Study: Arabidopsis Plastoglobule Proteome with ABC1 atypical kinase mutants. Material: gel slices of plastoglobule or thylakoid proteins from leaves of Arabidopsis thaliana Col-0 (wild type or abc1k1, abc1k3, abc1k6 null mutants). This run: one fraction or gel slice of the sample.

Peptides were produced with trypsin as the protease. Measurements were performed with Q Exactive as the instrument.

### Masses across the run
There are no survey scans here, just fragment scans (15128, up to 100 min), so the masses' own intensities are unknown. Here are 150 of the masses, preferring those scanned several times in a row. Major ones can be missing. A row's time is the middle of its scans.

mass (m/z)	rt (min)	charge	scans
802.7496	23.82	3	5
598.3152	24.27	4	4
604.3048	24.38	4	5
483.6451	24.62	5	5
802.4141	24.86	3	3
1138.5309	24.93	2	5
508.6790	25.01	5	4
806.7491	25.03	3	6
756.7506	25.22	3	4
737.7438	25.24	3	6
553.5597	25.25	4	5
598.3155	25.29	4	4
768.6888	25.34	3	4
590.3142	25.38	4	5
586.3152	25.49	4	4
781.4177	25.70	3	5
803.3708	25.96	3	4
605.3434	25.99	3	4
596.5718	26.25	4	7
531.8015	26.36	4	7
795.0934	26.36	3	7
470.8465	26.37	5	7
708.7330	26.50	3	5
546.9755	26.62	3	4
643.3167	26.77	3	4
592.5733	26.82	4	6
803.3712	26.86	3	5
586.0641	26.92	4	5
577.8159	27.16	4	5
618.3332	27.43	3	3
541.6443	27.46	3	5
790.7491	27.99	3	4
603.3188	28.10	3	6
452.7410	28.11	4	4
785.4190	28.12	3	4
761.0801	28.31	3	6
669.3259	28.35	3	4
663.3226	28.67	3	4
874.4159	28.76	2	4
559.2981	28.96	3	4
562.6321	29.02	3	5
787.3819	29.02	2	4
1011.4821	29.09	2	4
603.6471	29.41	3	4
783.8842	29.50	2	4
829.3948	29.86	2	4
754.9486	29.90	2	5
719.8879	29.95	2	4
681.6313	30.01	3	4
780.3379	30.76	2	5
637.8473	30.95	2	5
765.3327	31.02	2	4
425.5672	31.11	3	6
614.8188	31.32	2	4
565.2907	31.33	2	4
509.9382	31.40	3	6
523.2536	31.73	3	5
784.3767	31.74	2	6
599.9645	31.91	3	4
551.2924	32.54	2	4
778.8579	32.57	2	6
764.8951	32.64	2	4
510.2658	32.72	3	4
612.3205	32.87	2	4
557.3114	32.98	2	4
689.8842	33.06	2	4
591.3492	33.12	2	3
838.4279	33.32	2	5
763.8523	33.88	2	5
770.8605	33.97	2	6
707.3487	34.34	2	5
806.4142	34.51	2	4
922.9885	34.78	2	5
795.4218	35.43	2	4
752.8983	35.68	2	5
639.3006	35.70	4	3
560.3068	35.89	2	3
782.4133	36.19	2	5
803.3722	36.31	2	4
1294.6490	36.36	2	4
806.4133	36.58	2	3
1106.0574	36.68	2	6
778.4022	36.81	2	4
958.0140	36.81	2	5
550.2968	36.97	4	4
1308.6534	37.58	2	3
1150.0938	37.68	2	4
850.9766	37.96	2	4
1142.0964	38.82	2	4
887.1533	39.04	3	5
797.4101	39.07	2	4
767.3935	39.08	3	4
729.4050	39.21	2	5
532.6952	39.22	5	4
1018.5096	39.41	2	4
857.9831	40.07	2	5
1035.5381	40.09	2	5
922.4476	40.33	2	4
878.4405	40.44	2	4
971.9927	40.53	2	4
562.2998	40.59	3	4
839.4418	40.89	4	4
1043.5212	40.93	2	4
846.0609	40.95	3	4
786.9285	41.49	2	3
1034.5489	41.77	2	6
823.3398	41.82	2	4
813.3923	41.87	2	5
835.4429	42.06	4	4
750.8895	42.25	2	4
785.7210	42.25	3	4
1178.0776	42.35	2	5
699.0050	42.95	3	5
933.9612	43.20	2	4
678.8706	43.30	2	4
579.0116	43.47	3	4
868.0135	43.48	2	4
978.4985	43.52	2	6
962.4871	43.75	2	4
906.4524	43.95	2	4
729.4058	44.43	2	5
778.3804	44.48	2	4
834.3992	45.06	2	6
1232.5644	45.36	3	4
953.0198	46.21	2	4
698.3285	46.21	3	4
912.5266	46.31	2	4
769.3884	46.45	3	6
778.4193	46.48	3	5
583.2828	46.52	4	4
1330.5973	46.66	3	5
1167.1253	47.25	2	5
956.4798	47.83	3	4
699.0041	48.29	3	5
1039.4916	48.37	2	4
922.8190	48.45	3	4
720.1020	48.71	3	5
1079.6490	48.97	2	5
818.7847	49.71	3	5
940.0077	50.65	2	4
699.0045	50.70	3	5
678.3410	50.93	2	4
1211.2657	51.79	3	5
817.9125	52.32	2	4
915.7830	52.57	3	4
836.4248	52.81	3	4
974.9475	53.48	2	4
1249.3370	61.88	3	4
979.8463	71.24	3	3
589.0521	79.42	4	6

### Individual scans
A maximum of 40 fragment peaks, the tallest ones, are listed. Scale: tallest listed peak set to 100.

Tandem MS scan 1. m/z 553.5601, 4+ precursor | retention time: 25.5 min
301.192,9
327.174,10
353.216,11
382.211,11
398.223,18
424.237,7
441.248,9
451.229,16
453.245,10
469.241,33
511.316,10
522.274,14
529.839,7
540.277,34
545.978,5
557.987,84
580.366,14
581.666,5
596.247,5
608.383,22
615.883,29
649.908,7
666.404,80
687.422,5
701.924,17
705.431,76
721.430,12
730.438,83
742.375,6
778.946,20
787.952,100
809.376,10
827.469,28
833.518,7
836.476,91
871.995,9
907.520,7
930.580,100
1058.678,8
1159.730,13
Ion assignments:
301.19: y3
511.32: y5
608.38: y6
705.43: y7
353.22: y7++
833.52: y8
930.58: y9
1058.68: y10
529.84: y10++
1159.73: y11
580.37: y11++
615.88: y12++
666.40: y13++
701.92: y14++
730.44: y15++
787.95: y16++
836.48: y17++
557.99: y17+++
872.00: y18++
581.67: y18+++
907.52: y19++
469.24: b6
540.28: b7
809.38: b10
721.43: y15-H2O++
778.95: y16-H2O++
827.47: y17-H2O++
451.23: b6-H2O
522.27: b7-H2O
441.25: a6
382.21: PAAAA internal
453.25: PAAAAA internal
Interpretation: SPAAAAAPDGATATKPKPPPIGPK, probability 0.99
Source protein: Photosystem I reaction center subunit IV A, chloroplastic (PSAE1, Q9S831)

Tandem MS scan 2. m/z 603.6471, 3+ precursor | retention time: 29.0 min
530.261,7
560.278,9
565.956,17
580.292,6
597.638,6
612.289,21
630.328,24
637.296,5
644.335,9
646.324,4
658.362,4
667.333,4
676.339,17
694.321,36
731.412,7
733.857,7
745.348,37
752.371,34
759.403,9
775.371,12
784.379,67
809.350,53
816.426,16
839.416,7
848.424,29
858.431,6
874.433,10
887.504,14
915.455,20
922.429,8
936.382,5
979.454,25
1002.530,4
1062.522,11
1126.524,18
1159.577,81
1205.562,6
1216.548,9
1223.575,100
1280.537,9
Ion assignments:
637.30: y5
694.32: y6
809.35: y7
922.43: y8
979.45: y9
1126.52: y10
1223.58: y11
612.29: y11++
676.34: y12++
733.86: y13++
784.38: y14++
848.42: y15++
565.96: y15+++
887.50: b8
630.33: b12++
745.35: y7-CH4SO
858.43: y8-CH4SO
915.46: y9-CH4SO
1062.52: y10-CH4SO
1159.58: y11-CH4SO
1205.56: y11-H2O
580.29: y11-CH4SO++
667.33: y12-H2O++
775.37: y14-H2O++
816.43: y15-CH4SO++
839.42: y15-H2O++
752.37: b14-H2O++
597.64: precursor-H2O+++
530.26: PFGIN[Deamidated] internal
Interpretation: IKTDKPFGIN[Deamidated]GSM[Oxidation]DLR, probability 0.99
Source protein: Photosystem II 10 kDa polypeptide, chloroplastic (PSBR, P27202)

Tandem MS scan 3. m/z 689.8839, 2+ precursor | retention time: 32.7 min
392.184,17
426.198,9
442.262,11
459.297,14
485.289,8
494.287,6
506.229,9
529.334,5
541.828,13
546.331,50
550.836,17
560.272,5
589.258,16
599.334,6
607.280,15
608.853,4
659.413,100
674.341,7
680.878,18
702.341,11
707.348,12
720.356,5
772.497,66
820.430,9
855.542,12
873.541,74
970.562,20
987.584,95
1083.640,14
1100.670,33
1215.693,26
Ion assignments:
459.30: y4
546.33: y5
659.41: y6
772.50: y7
873.54: y8
987.58: y9
494.29: y9++
1100.67: y10
550.84: y10++
1215.69: y11
392.18: b3
506.23: b4
607.28: b5
720.36: b6
442.26: y4-NH3
855.54: y8-H2O
970.56: y9-NH3
485.29: y9-H2O++
1083.64: y10-NH3
541.83: y10-H2O++
599.33: y11-H2O++
589.26: b5-H2O
702.34: b6-H2O
680.88: precursor-H2O++
Interpretation: YDLNTIISSKPK, probability 0.99
Source protein: Oxygen-evolving enhancer protein 3-1, chloroplastic (PSBQ1, Q9XFT3)

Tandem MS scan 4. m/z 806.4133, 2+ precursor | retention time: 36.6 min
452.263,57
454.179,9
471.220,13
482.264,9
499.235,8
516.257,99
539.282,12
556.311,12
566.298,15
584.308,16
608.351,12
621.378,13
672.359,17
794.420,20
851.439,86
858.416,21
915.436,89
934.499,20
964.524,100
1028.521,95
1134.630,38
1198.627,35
Ion assignments:
516.26: y4
858.42: y8
915.44: y9
1028.52: y10
1198.63: y12
471.22: b5
584.31: b6
452.26: y4-CH4SO
499.24: y4-NH3
608.35: y6-CH4SO
794.42: y8-CH4SO
851.44: y9-CH4SO
964.52: y10-CH4SO
1134.63: y12-CH4SO
566.30: b6-H2O
556.31: a6
Interpretation: GLDQGILGGEGVPPM[Oxidation]R, probability 0.90
Source protein: Photosynthetic NDH subunit of lumenal location 4, chloroplastic (PNSL4, Q9SCY3)

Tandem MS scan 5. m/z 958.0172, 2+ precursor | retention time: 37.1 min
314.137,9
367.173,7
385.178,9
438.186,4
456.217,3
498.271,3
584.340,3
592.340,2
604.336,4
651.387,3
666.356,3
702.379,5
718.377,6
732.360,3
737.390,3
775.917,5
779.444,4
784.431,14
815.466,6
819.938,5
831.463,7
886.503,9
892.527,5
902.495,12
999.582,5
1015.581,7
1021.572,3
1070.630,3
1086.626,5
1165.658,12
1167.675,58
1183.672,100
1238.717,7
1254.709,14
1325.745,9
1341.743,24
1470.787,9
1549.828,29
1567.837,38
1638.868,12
Ion assignments:
702.38: y6
815.47: y7
886.50: y8
999.58: y9
1070.63: y10
1183.67: y11
592.34: y11++
1254.71: y12
1341.74: y13
1470.79: y14
1567.84: y15
784.43: y15++
1638.87: y16
819.94: y16++
732.36: b7
1165.66: y11-H2O
1549.83: y15-H2O
775.92: y15-NH3++
314.14: PES internal
Interpretation: LYAPESAP[Oxidation]ALALNAQIEK, probability 0.35
Source protein: Photosystem I reaction center subunit III, chloroplastic (PSAF, Q9SHE8), if the peptide is right

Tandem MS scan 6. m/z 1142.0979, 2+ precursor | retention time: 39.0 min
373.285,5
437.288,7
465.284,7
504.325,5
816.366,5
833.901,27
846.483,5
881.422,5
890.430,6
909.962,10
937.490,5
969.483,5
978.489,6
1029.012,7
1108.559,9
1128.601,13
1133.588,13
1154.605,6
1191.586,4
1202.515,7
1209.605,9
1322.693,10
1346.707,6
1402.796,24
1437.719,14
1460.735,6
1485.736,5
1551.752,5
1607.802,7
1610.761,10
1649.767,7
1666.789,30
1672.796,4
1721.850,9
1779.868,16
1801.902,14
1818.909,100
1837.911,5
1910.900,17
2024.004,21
Ion assignments:
373.29: y3
504.33: y4
846.48: y7
1346.71: y12
1460.74: y13
1607.80: y14
1721.85: y15
1818.91: y16
909.96: y16++
978.49: y17++
1029.01: y18++
465.28: b4
937.49: b8
1108.56: b10
1209.61: b11
1322.69: b12
1437.72: b13
1551.75: b14
1666.79: b15
833.90: b15++
1779.87: b16
890.43: b16++
1910.90: b17
2024.00: b18
1801.90: y16-NH3
969.48: y17-H2O++
1191.59: b11-H2O
1649.77: b15-NH3
881.42: b16-H2O++
437.29: a4
1133.59: precursor-NH3++
Interpretation: IITHPNFNGNTLDNDIMLIK, probability 0.99
Source protein: Trypsin (P00761, Sus scrofa), a common contaminant

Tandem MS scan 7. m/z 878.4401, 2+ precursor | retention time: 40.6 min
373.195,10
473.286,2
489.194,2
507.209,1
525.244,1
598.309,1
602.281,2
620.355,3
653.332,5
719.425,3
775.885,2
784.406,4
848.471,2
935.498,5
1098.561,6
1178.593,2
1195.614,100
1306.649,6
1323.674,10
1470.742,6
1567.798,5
Ion assignments:
473.29: y4
620.36: y5
719.43: y6
848.47: y7
935.50: y8
1098.56: y9
1195.61: y10
598.31: y10++
1323.67: y11
1470.74: y12
1567.80: y13
784.41: y13++
1178.59: y10-NH3
1306.65: y11-NH3
653.33: y11-H2O++
775.89: y13-NH3++
Interpretation: STPFQPYSEVFGIQR, probability 0.50 / STPFQPYSEVFGLQR, probability 0.50
Mass alone cannot separate the I and L versions.
Source protein: Chlorophyll a-b binding protein CP29.2, chloroplastic (LHCB4.2, Q9XF88) (or a close relative)

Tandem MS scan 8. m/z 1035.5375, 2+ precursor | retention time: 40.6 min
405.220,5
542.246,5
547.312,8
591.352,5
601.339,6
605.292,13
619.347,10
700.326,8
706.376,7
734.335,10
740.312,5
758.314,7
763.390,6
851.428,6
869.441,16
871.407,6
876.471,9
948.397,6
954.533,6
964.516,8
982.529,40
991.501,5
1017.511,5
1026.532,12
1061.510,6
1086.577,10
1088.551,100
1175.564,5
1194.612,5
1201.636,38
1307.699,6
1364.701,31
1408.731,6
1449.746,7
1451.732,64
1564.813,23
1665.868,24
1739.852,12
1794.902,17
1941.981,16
Ion assignments:
547.31: y5
763.39: y7
876.47: y8
991.50: y9
1088.55: y10
1201.64: y11
1364.70: y12
1451.73: y13
1564.81: y14
1665.87: y15
1794.90: y16
1941.98: y17
405.22: b3
619.35: b5
706.38: b6
869.44: b7
982.53: b8
1194.61: b10
1307.70: b11
1408.73: b12
1739.85: b15
601.34: b5-H2O
851.43: b7-H2O
964.52: b8-H2O
591.35: a5
954.53: a8
1026.53: precursor-H2O++
542.25: PDLTD internal
Interpretation: KFETLSYLPDLTDSELAK, probability 0.99
Source protein: Ribulose bisphosphate carboxylase small subunit 1A, chloroplastic (RBCS-1A, P10795)

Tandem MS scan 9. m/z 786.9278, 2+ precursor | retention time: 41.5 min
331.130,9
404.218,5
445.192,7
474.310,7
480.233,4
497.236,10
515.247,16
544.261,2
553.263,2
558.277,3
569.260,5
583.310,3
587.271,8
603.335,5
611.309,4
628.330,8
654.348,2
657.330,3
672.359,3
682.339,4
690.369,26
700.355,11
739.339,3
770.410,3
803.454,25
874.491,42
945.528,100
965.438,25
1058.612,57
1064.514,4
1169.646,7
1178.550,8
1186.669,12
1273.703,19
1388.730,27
Ion assignments:
603.34: y5
690.37: y6
803.45: y7
874.49: y8
945.53: y9
1058.61: y10
1186.67: y11
1273.70: y12
1388.73: y13
515.25: b5
628.33: b6
770.41: b8
672.36: y6-H2O
1169.65: y11-NH3
497.24: b5-H2O
611.31: b6-NH3
682.34: b7-NH3
445.19: LSED internal
Interpretation: ALDSQIAALSEDIVK, probability 0.99
Source protein: AT4g32260/F10M6_100 (PDE334, Q42139)
Apparently also in the isolation window: IGIINVPEWYDAGK/2 at m/z 787.92, with y5 553.26, y6 739.34, y8 965.44, y9 1064.51, y10 1178.55

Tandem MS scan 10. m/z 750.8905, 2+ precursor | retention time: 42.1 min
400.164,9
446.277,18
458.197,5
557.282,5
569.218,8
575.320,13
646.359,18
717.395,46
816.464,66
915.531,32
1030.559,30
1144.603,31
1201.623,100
Ion assignments:
446.28: y3
575.32: y4
646.36: y5
717.40: y6
816.46: y7
915.53: y8
1030.56: y9
1144.60: y10
1201.62: y11
569.22: b6-NH3
Interpretation: DALGNDVVAAEWLK, probability 0.99
Source protein: Cytochrome b6-f complex iron-sulfur subunit, chloroplastic (petC, Q9ZR03)

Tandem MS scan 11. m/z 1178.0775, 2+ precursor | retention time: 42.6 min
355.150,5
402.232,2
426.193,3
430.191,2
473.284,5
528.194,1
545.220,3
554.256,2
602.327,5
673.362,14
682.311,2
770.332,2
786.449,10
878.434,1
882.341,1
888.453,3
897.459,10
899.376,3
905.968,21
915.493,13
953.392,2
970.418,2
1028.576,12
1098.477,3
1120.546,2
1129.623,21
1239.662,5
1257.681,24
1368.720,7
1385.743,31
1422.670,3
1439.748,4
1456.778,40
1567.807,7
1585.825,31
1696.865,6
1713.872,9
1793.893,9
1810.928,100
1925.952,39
Ion assignments:
473.28: y4
602.33: y5
673.36: y6
786.45: y7
915.49: y8
1028.58: y9
1129.62: y10
1257.68: y11
1385.74: y12
1456.78: y13
1585.83: y14
1713.87: y15
1810.93: y16
905.97: y16++
1925.95: y17
430.19: b4
545.22: b5
770.33: b7
899.38: b8
970.42: b9
1098.48: b10
1239.66: y11-H2O
1368.72: y12-NH3
1439.75: y13-NH3
1567.81: y14-H2O
1696.87: y15-NH3
1793.89: y16-NH3
897.46: y16-NH3++
528.19: b5-NH3
882.34: b8-NH3
953.39: b9-NH3
554.26: PQEAQ internal
Interpretation: NSDIDPQEAQQTLEIAEANLR, probability 0.99
Source protein: ATP synthase epsilon chain, chloroplastic (atpE, P09468)

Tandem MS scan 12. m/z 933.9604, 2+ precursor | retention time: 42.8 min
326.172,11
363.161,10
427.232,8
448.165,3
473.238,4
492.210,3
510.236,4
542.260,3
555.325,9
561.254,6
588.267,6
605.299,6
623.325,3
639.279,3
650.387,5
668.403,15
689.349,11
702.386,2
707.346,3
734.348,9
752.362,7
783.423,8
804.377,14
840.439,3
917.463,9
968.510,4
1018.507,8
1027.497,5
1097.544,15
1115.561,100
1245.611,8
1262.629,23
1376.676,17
Ion assignments:
448.17: y4
561.25: y5
689.35: y6
804.38: y7
917.46: y8
1018.51: y9
1115.56: y10
1262.63: y11
1376.68: y12
605.30: b5
752.36: b6
1097.54: y10-H2O
1245.61: y11-NH3
326.17: b3-H2O
473.24: b4-H2O
588.27: b5-NH3
734.35: b6-H2O
510.24: TFNF internal
668.40: PTIDKL internal
Interpretation: EITFNFPTIDKLDGQE, probability 0.99
Source protein: Ribulose bisphosphate carboxylase large chain (rbcL, O03042)

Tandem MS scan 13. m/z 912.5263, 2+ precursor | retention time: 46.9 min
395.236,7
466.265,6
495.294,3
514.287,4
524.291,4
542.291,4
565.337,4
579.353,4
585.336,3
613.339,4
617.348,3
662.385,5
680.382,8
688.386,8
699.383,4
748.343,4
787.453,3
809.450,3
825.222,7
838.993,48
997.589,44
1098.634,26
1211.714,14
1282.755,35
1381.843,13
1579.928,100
Ion assignments:
617.35: y5
688.39: y6
787.45: y7
997.59: y9
1098.63: y10
1211.71: y11
1282.76: y12
1381.84: y13
1579.93: y15
838.99: y16++
542.29: b5
613.34: b6
524.29: b5-H2O
809.45: b8-H2O
466.27: PPTVA internal
495.29: PIVAN internal
579.35: PPTVAL internal
Interpretation: FPPTVALTPIVANWIGK, probability 0.99
Source protein: hypothetical protein (AT9943_LOCUS7823, A0A7G2EE86)

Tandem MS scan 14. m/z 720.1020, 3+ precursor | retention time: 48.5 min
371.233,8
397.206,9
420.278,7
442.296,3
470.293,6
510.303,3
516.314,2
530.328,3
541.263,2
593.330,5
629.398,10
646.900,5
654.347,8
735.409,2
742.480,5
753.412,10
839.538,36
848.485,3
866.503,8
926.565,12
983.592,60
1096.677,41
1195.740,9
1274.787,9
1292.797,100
Ion assignments:
530.33: y4
629.40: y5
742.48: y6
839.54: y7
420.28: y7++
926.57: y8
983.59: y9
1096.68: y10
1195.74: y11
1292.80: y12
646.90: y12++
371.23: b4
470.29: b5
753.41: b8
866.50: b9
1274.79: y12-H2O
735.41: b8-H2O
848.49: b9-H2O
397.21: PDAI internal
593.33: PDAIPV internal
Interpretation: IVTGVPDAIPVIGSPLVELLR, probability 0.99
Source protein: Cytochrome b6 (petB, P56773)

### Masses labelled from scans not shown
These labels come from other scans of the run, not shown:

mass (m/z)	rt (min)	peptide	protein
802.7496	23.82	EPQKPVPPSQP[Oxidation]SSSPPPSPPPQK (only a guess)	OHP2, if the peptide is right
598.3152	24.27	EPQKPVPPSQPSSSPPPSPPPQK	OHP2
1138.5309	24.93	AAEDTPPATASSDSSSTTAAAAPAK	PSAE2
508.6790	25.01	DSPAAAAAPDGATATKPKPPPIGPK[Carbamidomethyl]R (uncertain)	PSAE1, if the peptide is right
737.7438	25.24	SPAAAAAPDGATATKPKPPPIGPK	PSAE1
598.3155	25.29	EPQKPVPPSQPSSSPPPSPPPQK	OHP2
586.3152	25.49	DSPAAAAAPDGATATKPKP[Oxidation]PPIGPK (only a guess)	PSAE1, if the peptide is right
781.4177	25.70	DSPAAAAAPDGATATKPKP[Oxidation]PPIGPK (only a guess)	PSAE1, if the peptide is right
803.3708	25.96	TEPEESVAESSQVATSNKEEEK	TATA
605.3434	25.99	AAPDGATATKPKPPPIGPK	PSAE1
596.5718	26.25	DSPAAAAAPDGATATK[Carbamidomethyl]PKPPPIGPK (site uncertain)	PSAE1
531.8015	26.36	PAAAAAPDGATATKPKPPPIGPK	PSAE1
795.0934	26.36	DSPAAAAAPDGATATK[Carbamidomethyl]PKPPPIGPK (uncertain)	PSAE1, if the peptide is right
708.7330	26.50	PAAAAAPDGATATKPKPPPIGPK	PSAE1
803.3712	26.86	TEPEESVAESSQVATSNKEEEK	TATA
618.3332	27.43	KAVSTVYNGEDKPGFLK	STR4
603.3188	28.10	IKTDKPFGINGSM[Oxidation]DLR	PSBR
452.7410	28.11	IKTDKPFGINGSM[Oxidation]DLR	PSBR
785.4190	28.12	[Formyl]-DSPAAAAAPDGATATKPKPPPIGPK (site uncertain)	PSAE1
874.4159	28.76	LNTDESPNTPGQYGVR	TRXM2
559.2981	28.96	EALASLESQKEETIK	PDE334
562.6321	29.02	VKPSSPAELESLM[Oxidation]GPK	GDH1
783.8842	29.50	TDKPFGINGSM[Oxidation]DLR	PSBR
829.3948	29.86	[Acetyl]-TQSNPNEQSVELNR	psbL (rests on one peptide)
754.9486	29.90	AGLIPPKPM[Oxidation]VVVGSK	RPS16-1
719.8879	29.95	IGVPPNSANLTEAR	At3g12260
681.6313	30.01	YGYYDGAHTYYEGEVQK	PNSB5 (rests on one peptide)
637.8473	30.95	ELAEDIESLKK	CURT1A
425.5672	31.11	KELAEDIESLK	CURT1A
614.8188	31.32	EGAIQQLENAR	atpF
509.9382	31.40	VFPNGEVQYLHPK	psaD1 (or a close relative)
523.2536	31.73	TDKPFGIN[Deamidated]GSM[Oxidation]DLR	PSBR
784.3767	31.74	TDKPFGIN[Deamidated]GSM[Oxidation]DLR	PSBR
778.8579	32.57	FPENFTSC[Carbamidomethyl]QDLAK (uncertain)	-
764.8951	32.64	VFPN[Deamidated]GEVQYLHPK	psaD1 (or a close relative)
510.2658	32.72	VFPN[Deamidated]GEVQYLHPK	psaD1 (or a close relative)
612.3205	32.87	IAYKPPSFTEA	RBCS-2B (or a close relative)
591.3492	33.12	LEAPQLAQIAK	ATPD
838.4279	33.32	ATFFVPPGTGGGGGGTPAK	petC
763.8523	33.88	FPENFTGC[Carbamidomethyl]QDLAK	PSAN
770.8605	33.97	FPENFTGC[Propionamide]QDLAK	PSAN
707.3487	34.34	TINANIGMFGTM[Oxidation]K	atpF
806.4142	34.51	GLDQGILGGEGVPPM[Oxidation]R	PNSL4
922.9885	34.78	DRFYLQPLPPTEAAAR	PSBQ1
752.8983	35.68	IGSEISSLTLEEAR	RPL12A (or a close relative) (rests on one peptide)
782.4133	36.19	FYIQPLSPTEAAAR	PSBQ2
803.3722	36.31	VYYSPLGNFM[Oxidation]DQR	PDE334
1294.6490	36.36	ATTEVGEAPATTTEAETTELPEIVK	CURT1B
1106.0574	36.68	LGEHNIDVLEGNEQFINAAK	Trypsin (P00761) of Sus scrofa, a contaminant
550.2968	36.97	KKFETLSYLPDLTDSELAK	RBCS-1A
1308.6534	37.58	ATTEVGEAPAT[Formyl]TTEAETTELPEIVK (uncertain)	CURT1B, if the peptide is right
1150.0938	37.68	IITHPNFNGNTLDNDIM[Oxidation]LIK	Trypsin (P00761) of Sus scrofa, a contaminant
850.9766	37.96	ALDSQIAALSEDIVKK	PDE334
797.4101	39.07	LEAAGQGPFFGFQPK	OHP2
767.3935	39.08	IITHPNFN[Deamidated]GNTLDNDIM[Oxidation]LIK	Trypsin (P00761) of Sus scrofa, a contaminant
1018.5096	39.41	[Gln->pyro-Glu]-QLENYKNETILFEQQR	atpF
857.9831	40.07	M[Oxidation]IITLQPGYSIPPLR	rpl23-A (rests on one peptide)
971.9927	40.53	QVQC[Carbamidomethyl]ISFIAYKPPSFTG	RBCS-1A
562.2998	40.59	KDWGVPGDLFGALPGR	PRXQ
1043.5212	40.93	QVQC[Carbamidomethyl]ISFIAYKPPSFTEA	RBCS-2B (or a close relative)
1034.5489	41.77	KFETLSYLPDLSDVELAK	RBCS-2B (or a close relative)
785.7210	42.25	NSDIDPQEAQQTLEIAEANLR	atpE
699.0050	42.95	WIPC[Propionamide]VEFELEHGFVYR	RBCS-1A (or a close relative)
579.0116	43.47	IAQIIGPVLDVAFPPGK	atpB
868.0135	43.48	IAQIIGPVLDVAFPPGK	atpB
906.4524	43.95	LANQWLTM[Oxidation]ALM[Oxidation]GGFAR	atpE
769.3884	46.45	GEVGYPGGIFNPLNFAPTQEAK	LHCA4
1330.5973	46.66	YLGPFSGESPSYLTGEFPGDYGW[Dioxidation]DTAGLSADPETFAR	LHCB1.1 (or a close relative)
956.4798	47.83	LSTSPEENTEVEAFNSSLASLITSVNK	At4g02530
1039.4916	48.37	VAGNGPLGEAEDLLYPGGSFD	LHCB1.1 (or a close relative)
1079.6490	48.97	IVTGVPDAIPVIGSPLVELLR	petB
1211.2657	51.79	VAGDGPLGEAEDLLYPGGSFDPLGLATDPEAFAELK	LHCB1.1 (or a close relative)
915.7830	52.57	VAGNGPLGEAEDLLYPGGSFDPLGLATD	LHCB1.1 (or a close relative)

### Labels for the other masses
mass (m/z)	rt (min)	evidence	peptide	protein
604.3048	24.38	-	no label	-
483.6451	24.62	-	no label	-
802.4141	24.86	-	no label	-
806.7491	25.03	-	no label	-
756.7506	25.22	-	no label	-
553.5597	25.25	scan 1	SPAAAAAPDGATATKPKPPPIGPK	PSAE1
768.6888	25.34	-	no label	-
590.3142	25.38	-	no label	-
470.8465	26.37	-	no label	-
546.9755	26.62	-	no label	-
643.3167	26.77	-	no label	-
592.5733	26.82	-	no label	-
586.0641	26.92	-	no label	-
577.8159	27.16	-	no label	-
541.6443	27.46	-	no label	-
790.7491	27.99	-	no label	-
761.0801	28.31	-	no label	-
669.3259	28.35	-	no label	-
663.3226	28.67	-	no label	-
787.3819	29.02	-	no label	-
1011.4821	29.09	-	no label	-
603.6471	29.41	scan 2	IKTDKPFGIN[Deamidated]GSM[Oxidation]DLR	PSBR
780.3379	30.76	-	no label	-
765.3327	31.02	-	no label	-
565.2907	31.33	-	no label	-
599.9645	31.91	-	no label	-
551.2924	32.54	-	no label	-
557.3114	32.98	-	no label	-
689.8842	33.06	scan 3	YDLNTIISSKPK	PSBQ1
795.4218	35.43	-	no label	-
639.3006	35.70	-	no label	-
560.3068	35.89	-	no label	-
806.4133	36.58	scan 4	GLDQGILGGEGVPPM[Oxidation]R	PNSL4
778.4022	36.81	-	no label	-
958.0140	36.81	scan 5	LYAPESAP[Oxidation]ALALNAQIEK (only a guess)	PSAF, if the peptide is right
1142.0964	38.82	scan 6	IITHPNFNGNTLDNDIMLIK	Trypsin (P00761) of Sus scrofa, a contaminant
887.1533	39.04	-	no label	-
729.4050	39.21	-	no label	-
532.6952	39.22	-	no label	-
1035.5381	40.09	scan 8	KFETLSYLPDLTDSELAK	RBCS-1A
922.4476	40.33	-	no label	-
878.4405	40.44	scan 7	STPFQPYSEVFGIQR (I or L uncertain)	LHCB4.2 (or a close relative)
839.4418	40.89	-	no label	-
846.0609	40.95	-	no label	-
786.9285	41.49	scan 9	ALDSQIAALSEDIVK	PDE334
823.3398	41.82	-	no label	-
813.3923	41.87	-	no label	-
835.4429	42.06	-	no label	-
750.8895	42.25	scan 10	DALGNDVVAAEWLK	petC
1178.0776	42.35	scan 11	NSDIDPQEAQQTLEIAEANLR	atpE
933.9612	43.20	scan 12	EITFNFPTIDKLDGQE	rbcL
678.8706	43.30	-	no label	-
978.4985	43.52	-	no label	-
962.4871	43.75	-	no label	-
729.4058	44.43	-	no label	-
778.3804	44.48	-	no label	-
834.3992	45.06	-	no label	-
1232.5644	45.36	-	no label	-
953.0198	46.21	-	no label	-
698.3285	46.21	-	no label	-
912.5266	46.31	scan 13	FPPTVALTPIVANWIGK	hypothetical protein (A0A7G2EE86)
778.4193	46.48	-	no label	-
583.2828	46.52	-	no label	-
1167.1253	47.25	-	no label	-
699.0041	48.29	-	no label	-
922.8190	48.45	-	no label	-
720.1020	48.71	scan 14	IVTGVPDAIPVIGSPLVELLR	petB
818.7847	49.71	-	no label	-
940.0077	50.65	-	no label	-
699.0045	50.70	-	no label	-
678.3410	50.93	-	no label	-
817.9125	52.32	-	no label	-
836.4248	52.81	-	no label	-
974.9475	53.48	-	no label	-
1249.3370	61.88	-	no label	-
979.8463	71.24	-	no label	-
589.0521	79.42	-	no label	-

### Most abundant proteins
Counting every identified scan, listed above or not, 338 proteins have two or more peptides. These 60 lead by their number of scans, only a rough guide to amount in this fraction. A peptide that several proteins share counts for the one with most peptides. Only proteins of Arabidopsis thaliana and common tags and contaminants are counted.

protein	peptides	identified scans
Trypsin (P00761, Sus scrofa), a common contaminant	16	352
Photosystem I reaction center subunit IV A, chloroplastic (PSAE1, Q9S831)	29	258
Ribulose bisphosphate carboxylase small subunit 1A, chloroplastic (RBCS-1A, P10795)	22	257
Cytochrome b559 subunit alpha (psbE, P56779)	6	176
Oxygen-evolving enhancer protein 3-1, chloroplastic (PSBQ1, Q9XFT3)	21	175
Photosystem II 10 kDa polypeptide, chloroplastic (PSBR, P27202)	9	149
Photosystem I reaction center subunit III, chloroplastic (PSAF, Q9SHE8)	12	131
Oxygen-evolving enhancer protein 3-2, chloroplastic (PSBQ2, Q41932)	22	123
Ribulose bisphosphate carboxylase small subunit 2B, chloroplastic (RBCS-2B, P10797) (or a close relative)	15	115
ATP synthase epsilon chain, chloroplastic (atpE, P09468)	20	107
Photosystem I reaction center subunit II-1, chloroplastic (psaD1, Q9S7H1) (or a close relative)	13	106
Cytochrome b6-f complex iron-sulfur subunit, chloroplastic (petC, Q9ZR03)	17	103
AT4g32260/F10M6_100 (PDE334, Q42139)	12	79
ATP synthase subunit b, chloroplastic (atpF, P56759)	18	75
Protein CURVATURE THYLAKOID 1A, chloroplastic (CURT1A, O04616)	9	63
Photosystem I reaction center subunit XI, chloroplastic (PSAL, Q9SUI4)	15	61
Ribulose bisphosphate carboxylase small subunit 1B, chloroplastic (RBCS-1B, P10796)	6	50
Chlorophyll a-b binding protein 2, chloroplastic (LHCB1.1, P0CJ48) (or a close relative)	15	41
Peptidyl-prolyl cis-trans isomerase CYP20-3, chloroplastic (CYP20-3, P34791)	11	41
Chlorophyll a-b binding protein CP26, chloroplastic (LHCB5, Q9XF89)	12	38
Photosystem I reaction center subunit N, chloroplastic (PSAN, P49107)	9	37
Light-harvesting complex-like protein OHP2, chloroplastic (OHP2, Q9FEC1)	4	36
Photosystem I reaction center subunit IV B, chloroplastic (PSAE2, Q9S714)	12	35
Chlorophyll a-b binding protein 6, chloroplastic (LHCA1, Q01667)	11	35
Chlorophyll a-b binding protein 4, chloroplastic (LHCA4, P27521)	8	34
ATP synthase subunit beta, chloroplastic (atpB, P19366)	16	33
Photosystem I reaction center subunit VI-1, chloroplastic (PSAH1, Q9SUI7)	10	33
Chlorophyll a-b binding protein 2.2, chloroplastic (LHCB2.2, Q9S7J7)	11	32
Cytochrome b6 (petB, P56773)	4	27
Ribulose bisphosphate carboxylase large chain (rbcL, O03042)	12	22
ATP synthase subunit delta, chloroplastic (ATPD, Q9SSS9)	9	22
Thylakoid soluble phosphoprotein (F13I12.120, Q9SD66)	8	22
Protein CURVATURE THYLAKOID 1B, chloroplastic (CURT1B, Q8LCA1)	7	21
Photosystem II CP47 reaction center protein (psbB, P56777)	9	20
Peroxiredoxin Q, chloroplastic (PRXQ, Q9LU86)	8	20
Small ribosomal subunit protein bS16cy (RPS16-1, O65686)	5	20
Ribulose bisphosphate carboxylase/oxygenase activase, chloroplastic (RCA, P10896)	10	18
Photosystem II CP43 reaction center protein (psbC, P56778)	8	18
Large ribosomal subunit protein uL11c (RPL11, Q9MAP3)	7	18
hypothetical protein (AT9943_LOCUS7823, A0A7G2EE86)	7	18
Plastocyanin major isoform, chloroplastic (DRT112, P42699)	2	18
NAD(P)H-quinone oxidoreductase subunit J, chloroplastic (ndhJ, P56754)	6	17
Photosynthetic NDH subunit of lumenal location 5, chloroplastic (PNSL5, Q9ASS6)	9	16
Thylakoid lumenal 16.5 kDa protein, chloroplastic (At4g02530, O22773)	6	16
Photosystem I chlorophyll a/b-binding protein 3-1, chloroplastic (LHCA3, Q9SY97)	5	16
Oxygen-evolving enhancer protein 1-1, chloroplastic (PSBO1, P23321)	11	15
Chlorophyll a-b binding protein 3, chloroplastic (LHCB3, Q9S7M0)	10	14
Photosynthetic NDH subunit of lumenal location 1, chloroplastic (PNSL1, O80634)	7	14
Photosystem II reaction center protein H (psbH, P56780)	3	14
Chlorophyll a-b binding protein CP29.2, chloroplastic (LHCB4.2, Q9XF88)	8	13
NAD(P)H-quinone oxidoreductase subunit N, chloroplastic (ndhN, Q9LVM2)	7	13
Large ribosomal subunit protein uL18c (RPL18, Q9SX68)	6	13
Thioredoxin M2, chloroplastic (TRXM2, Q9SEU8)	5	13
Oxygen-evolving enhancer protein 2-1, chloroplastic (PSBP1, Q42029)	5	13
Photosystem II repair protein PSB27-H1, chloroplastic (PSB27-1, Q9LR64)	4	13
Glycine cleavage system H protein 3, mitochondrial (GDH3, Q9LQL0)	3	13
Calcium sensing receptor, chloroplastic (CAS, Q9FN48)	9	12
Thiamine thiazole synthase, chloroplastic (THI1, Q38814)	9	12
Photosystem I chlorophyll a/b-binding protein 2, chloroplastic (LHCA2, Q9SYW8)	7	12
ATP synthase subunit alpha, chloroplastic (atpA, P56757)	6	12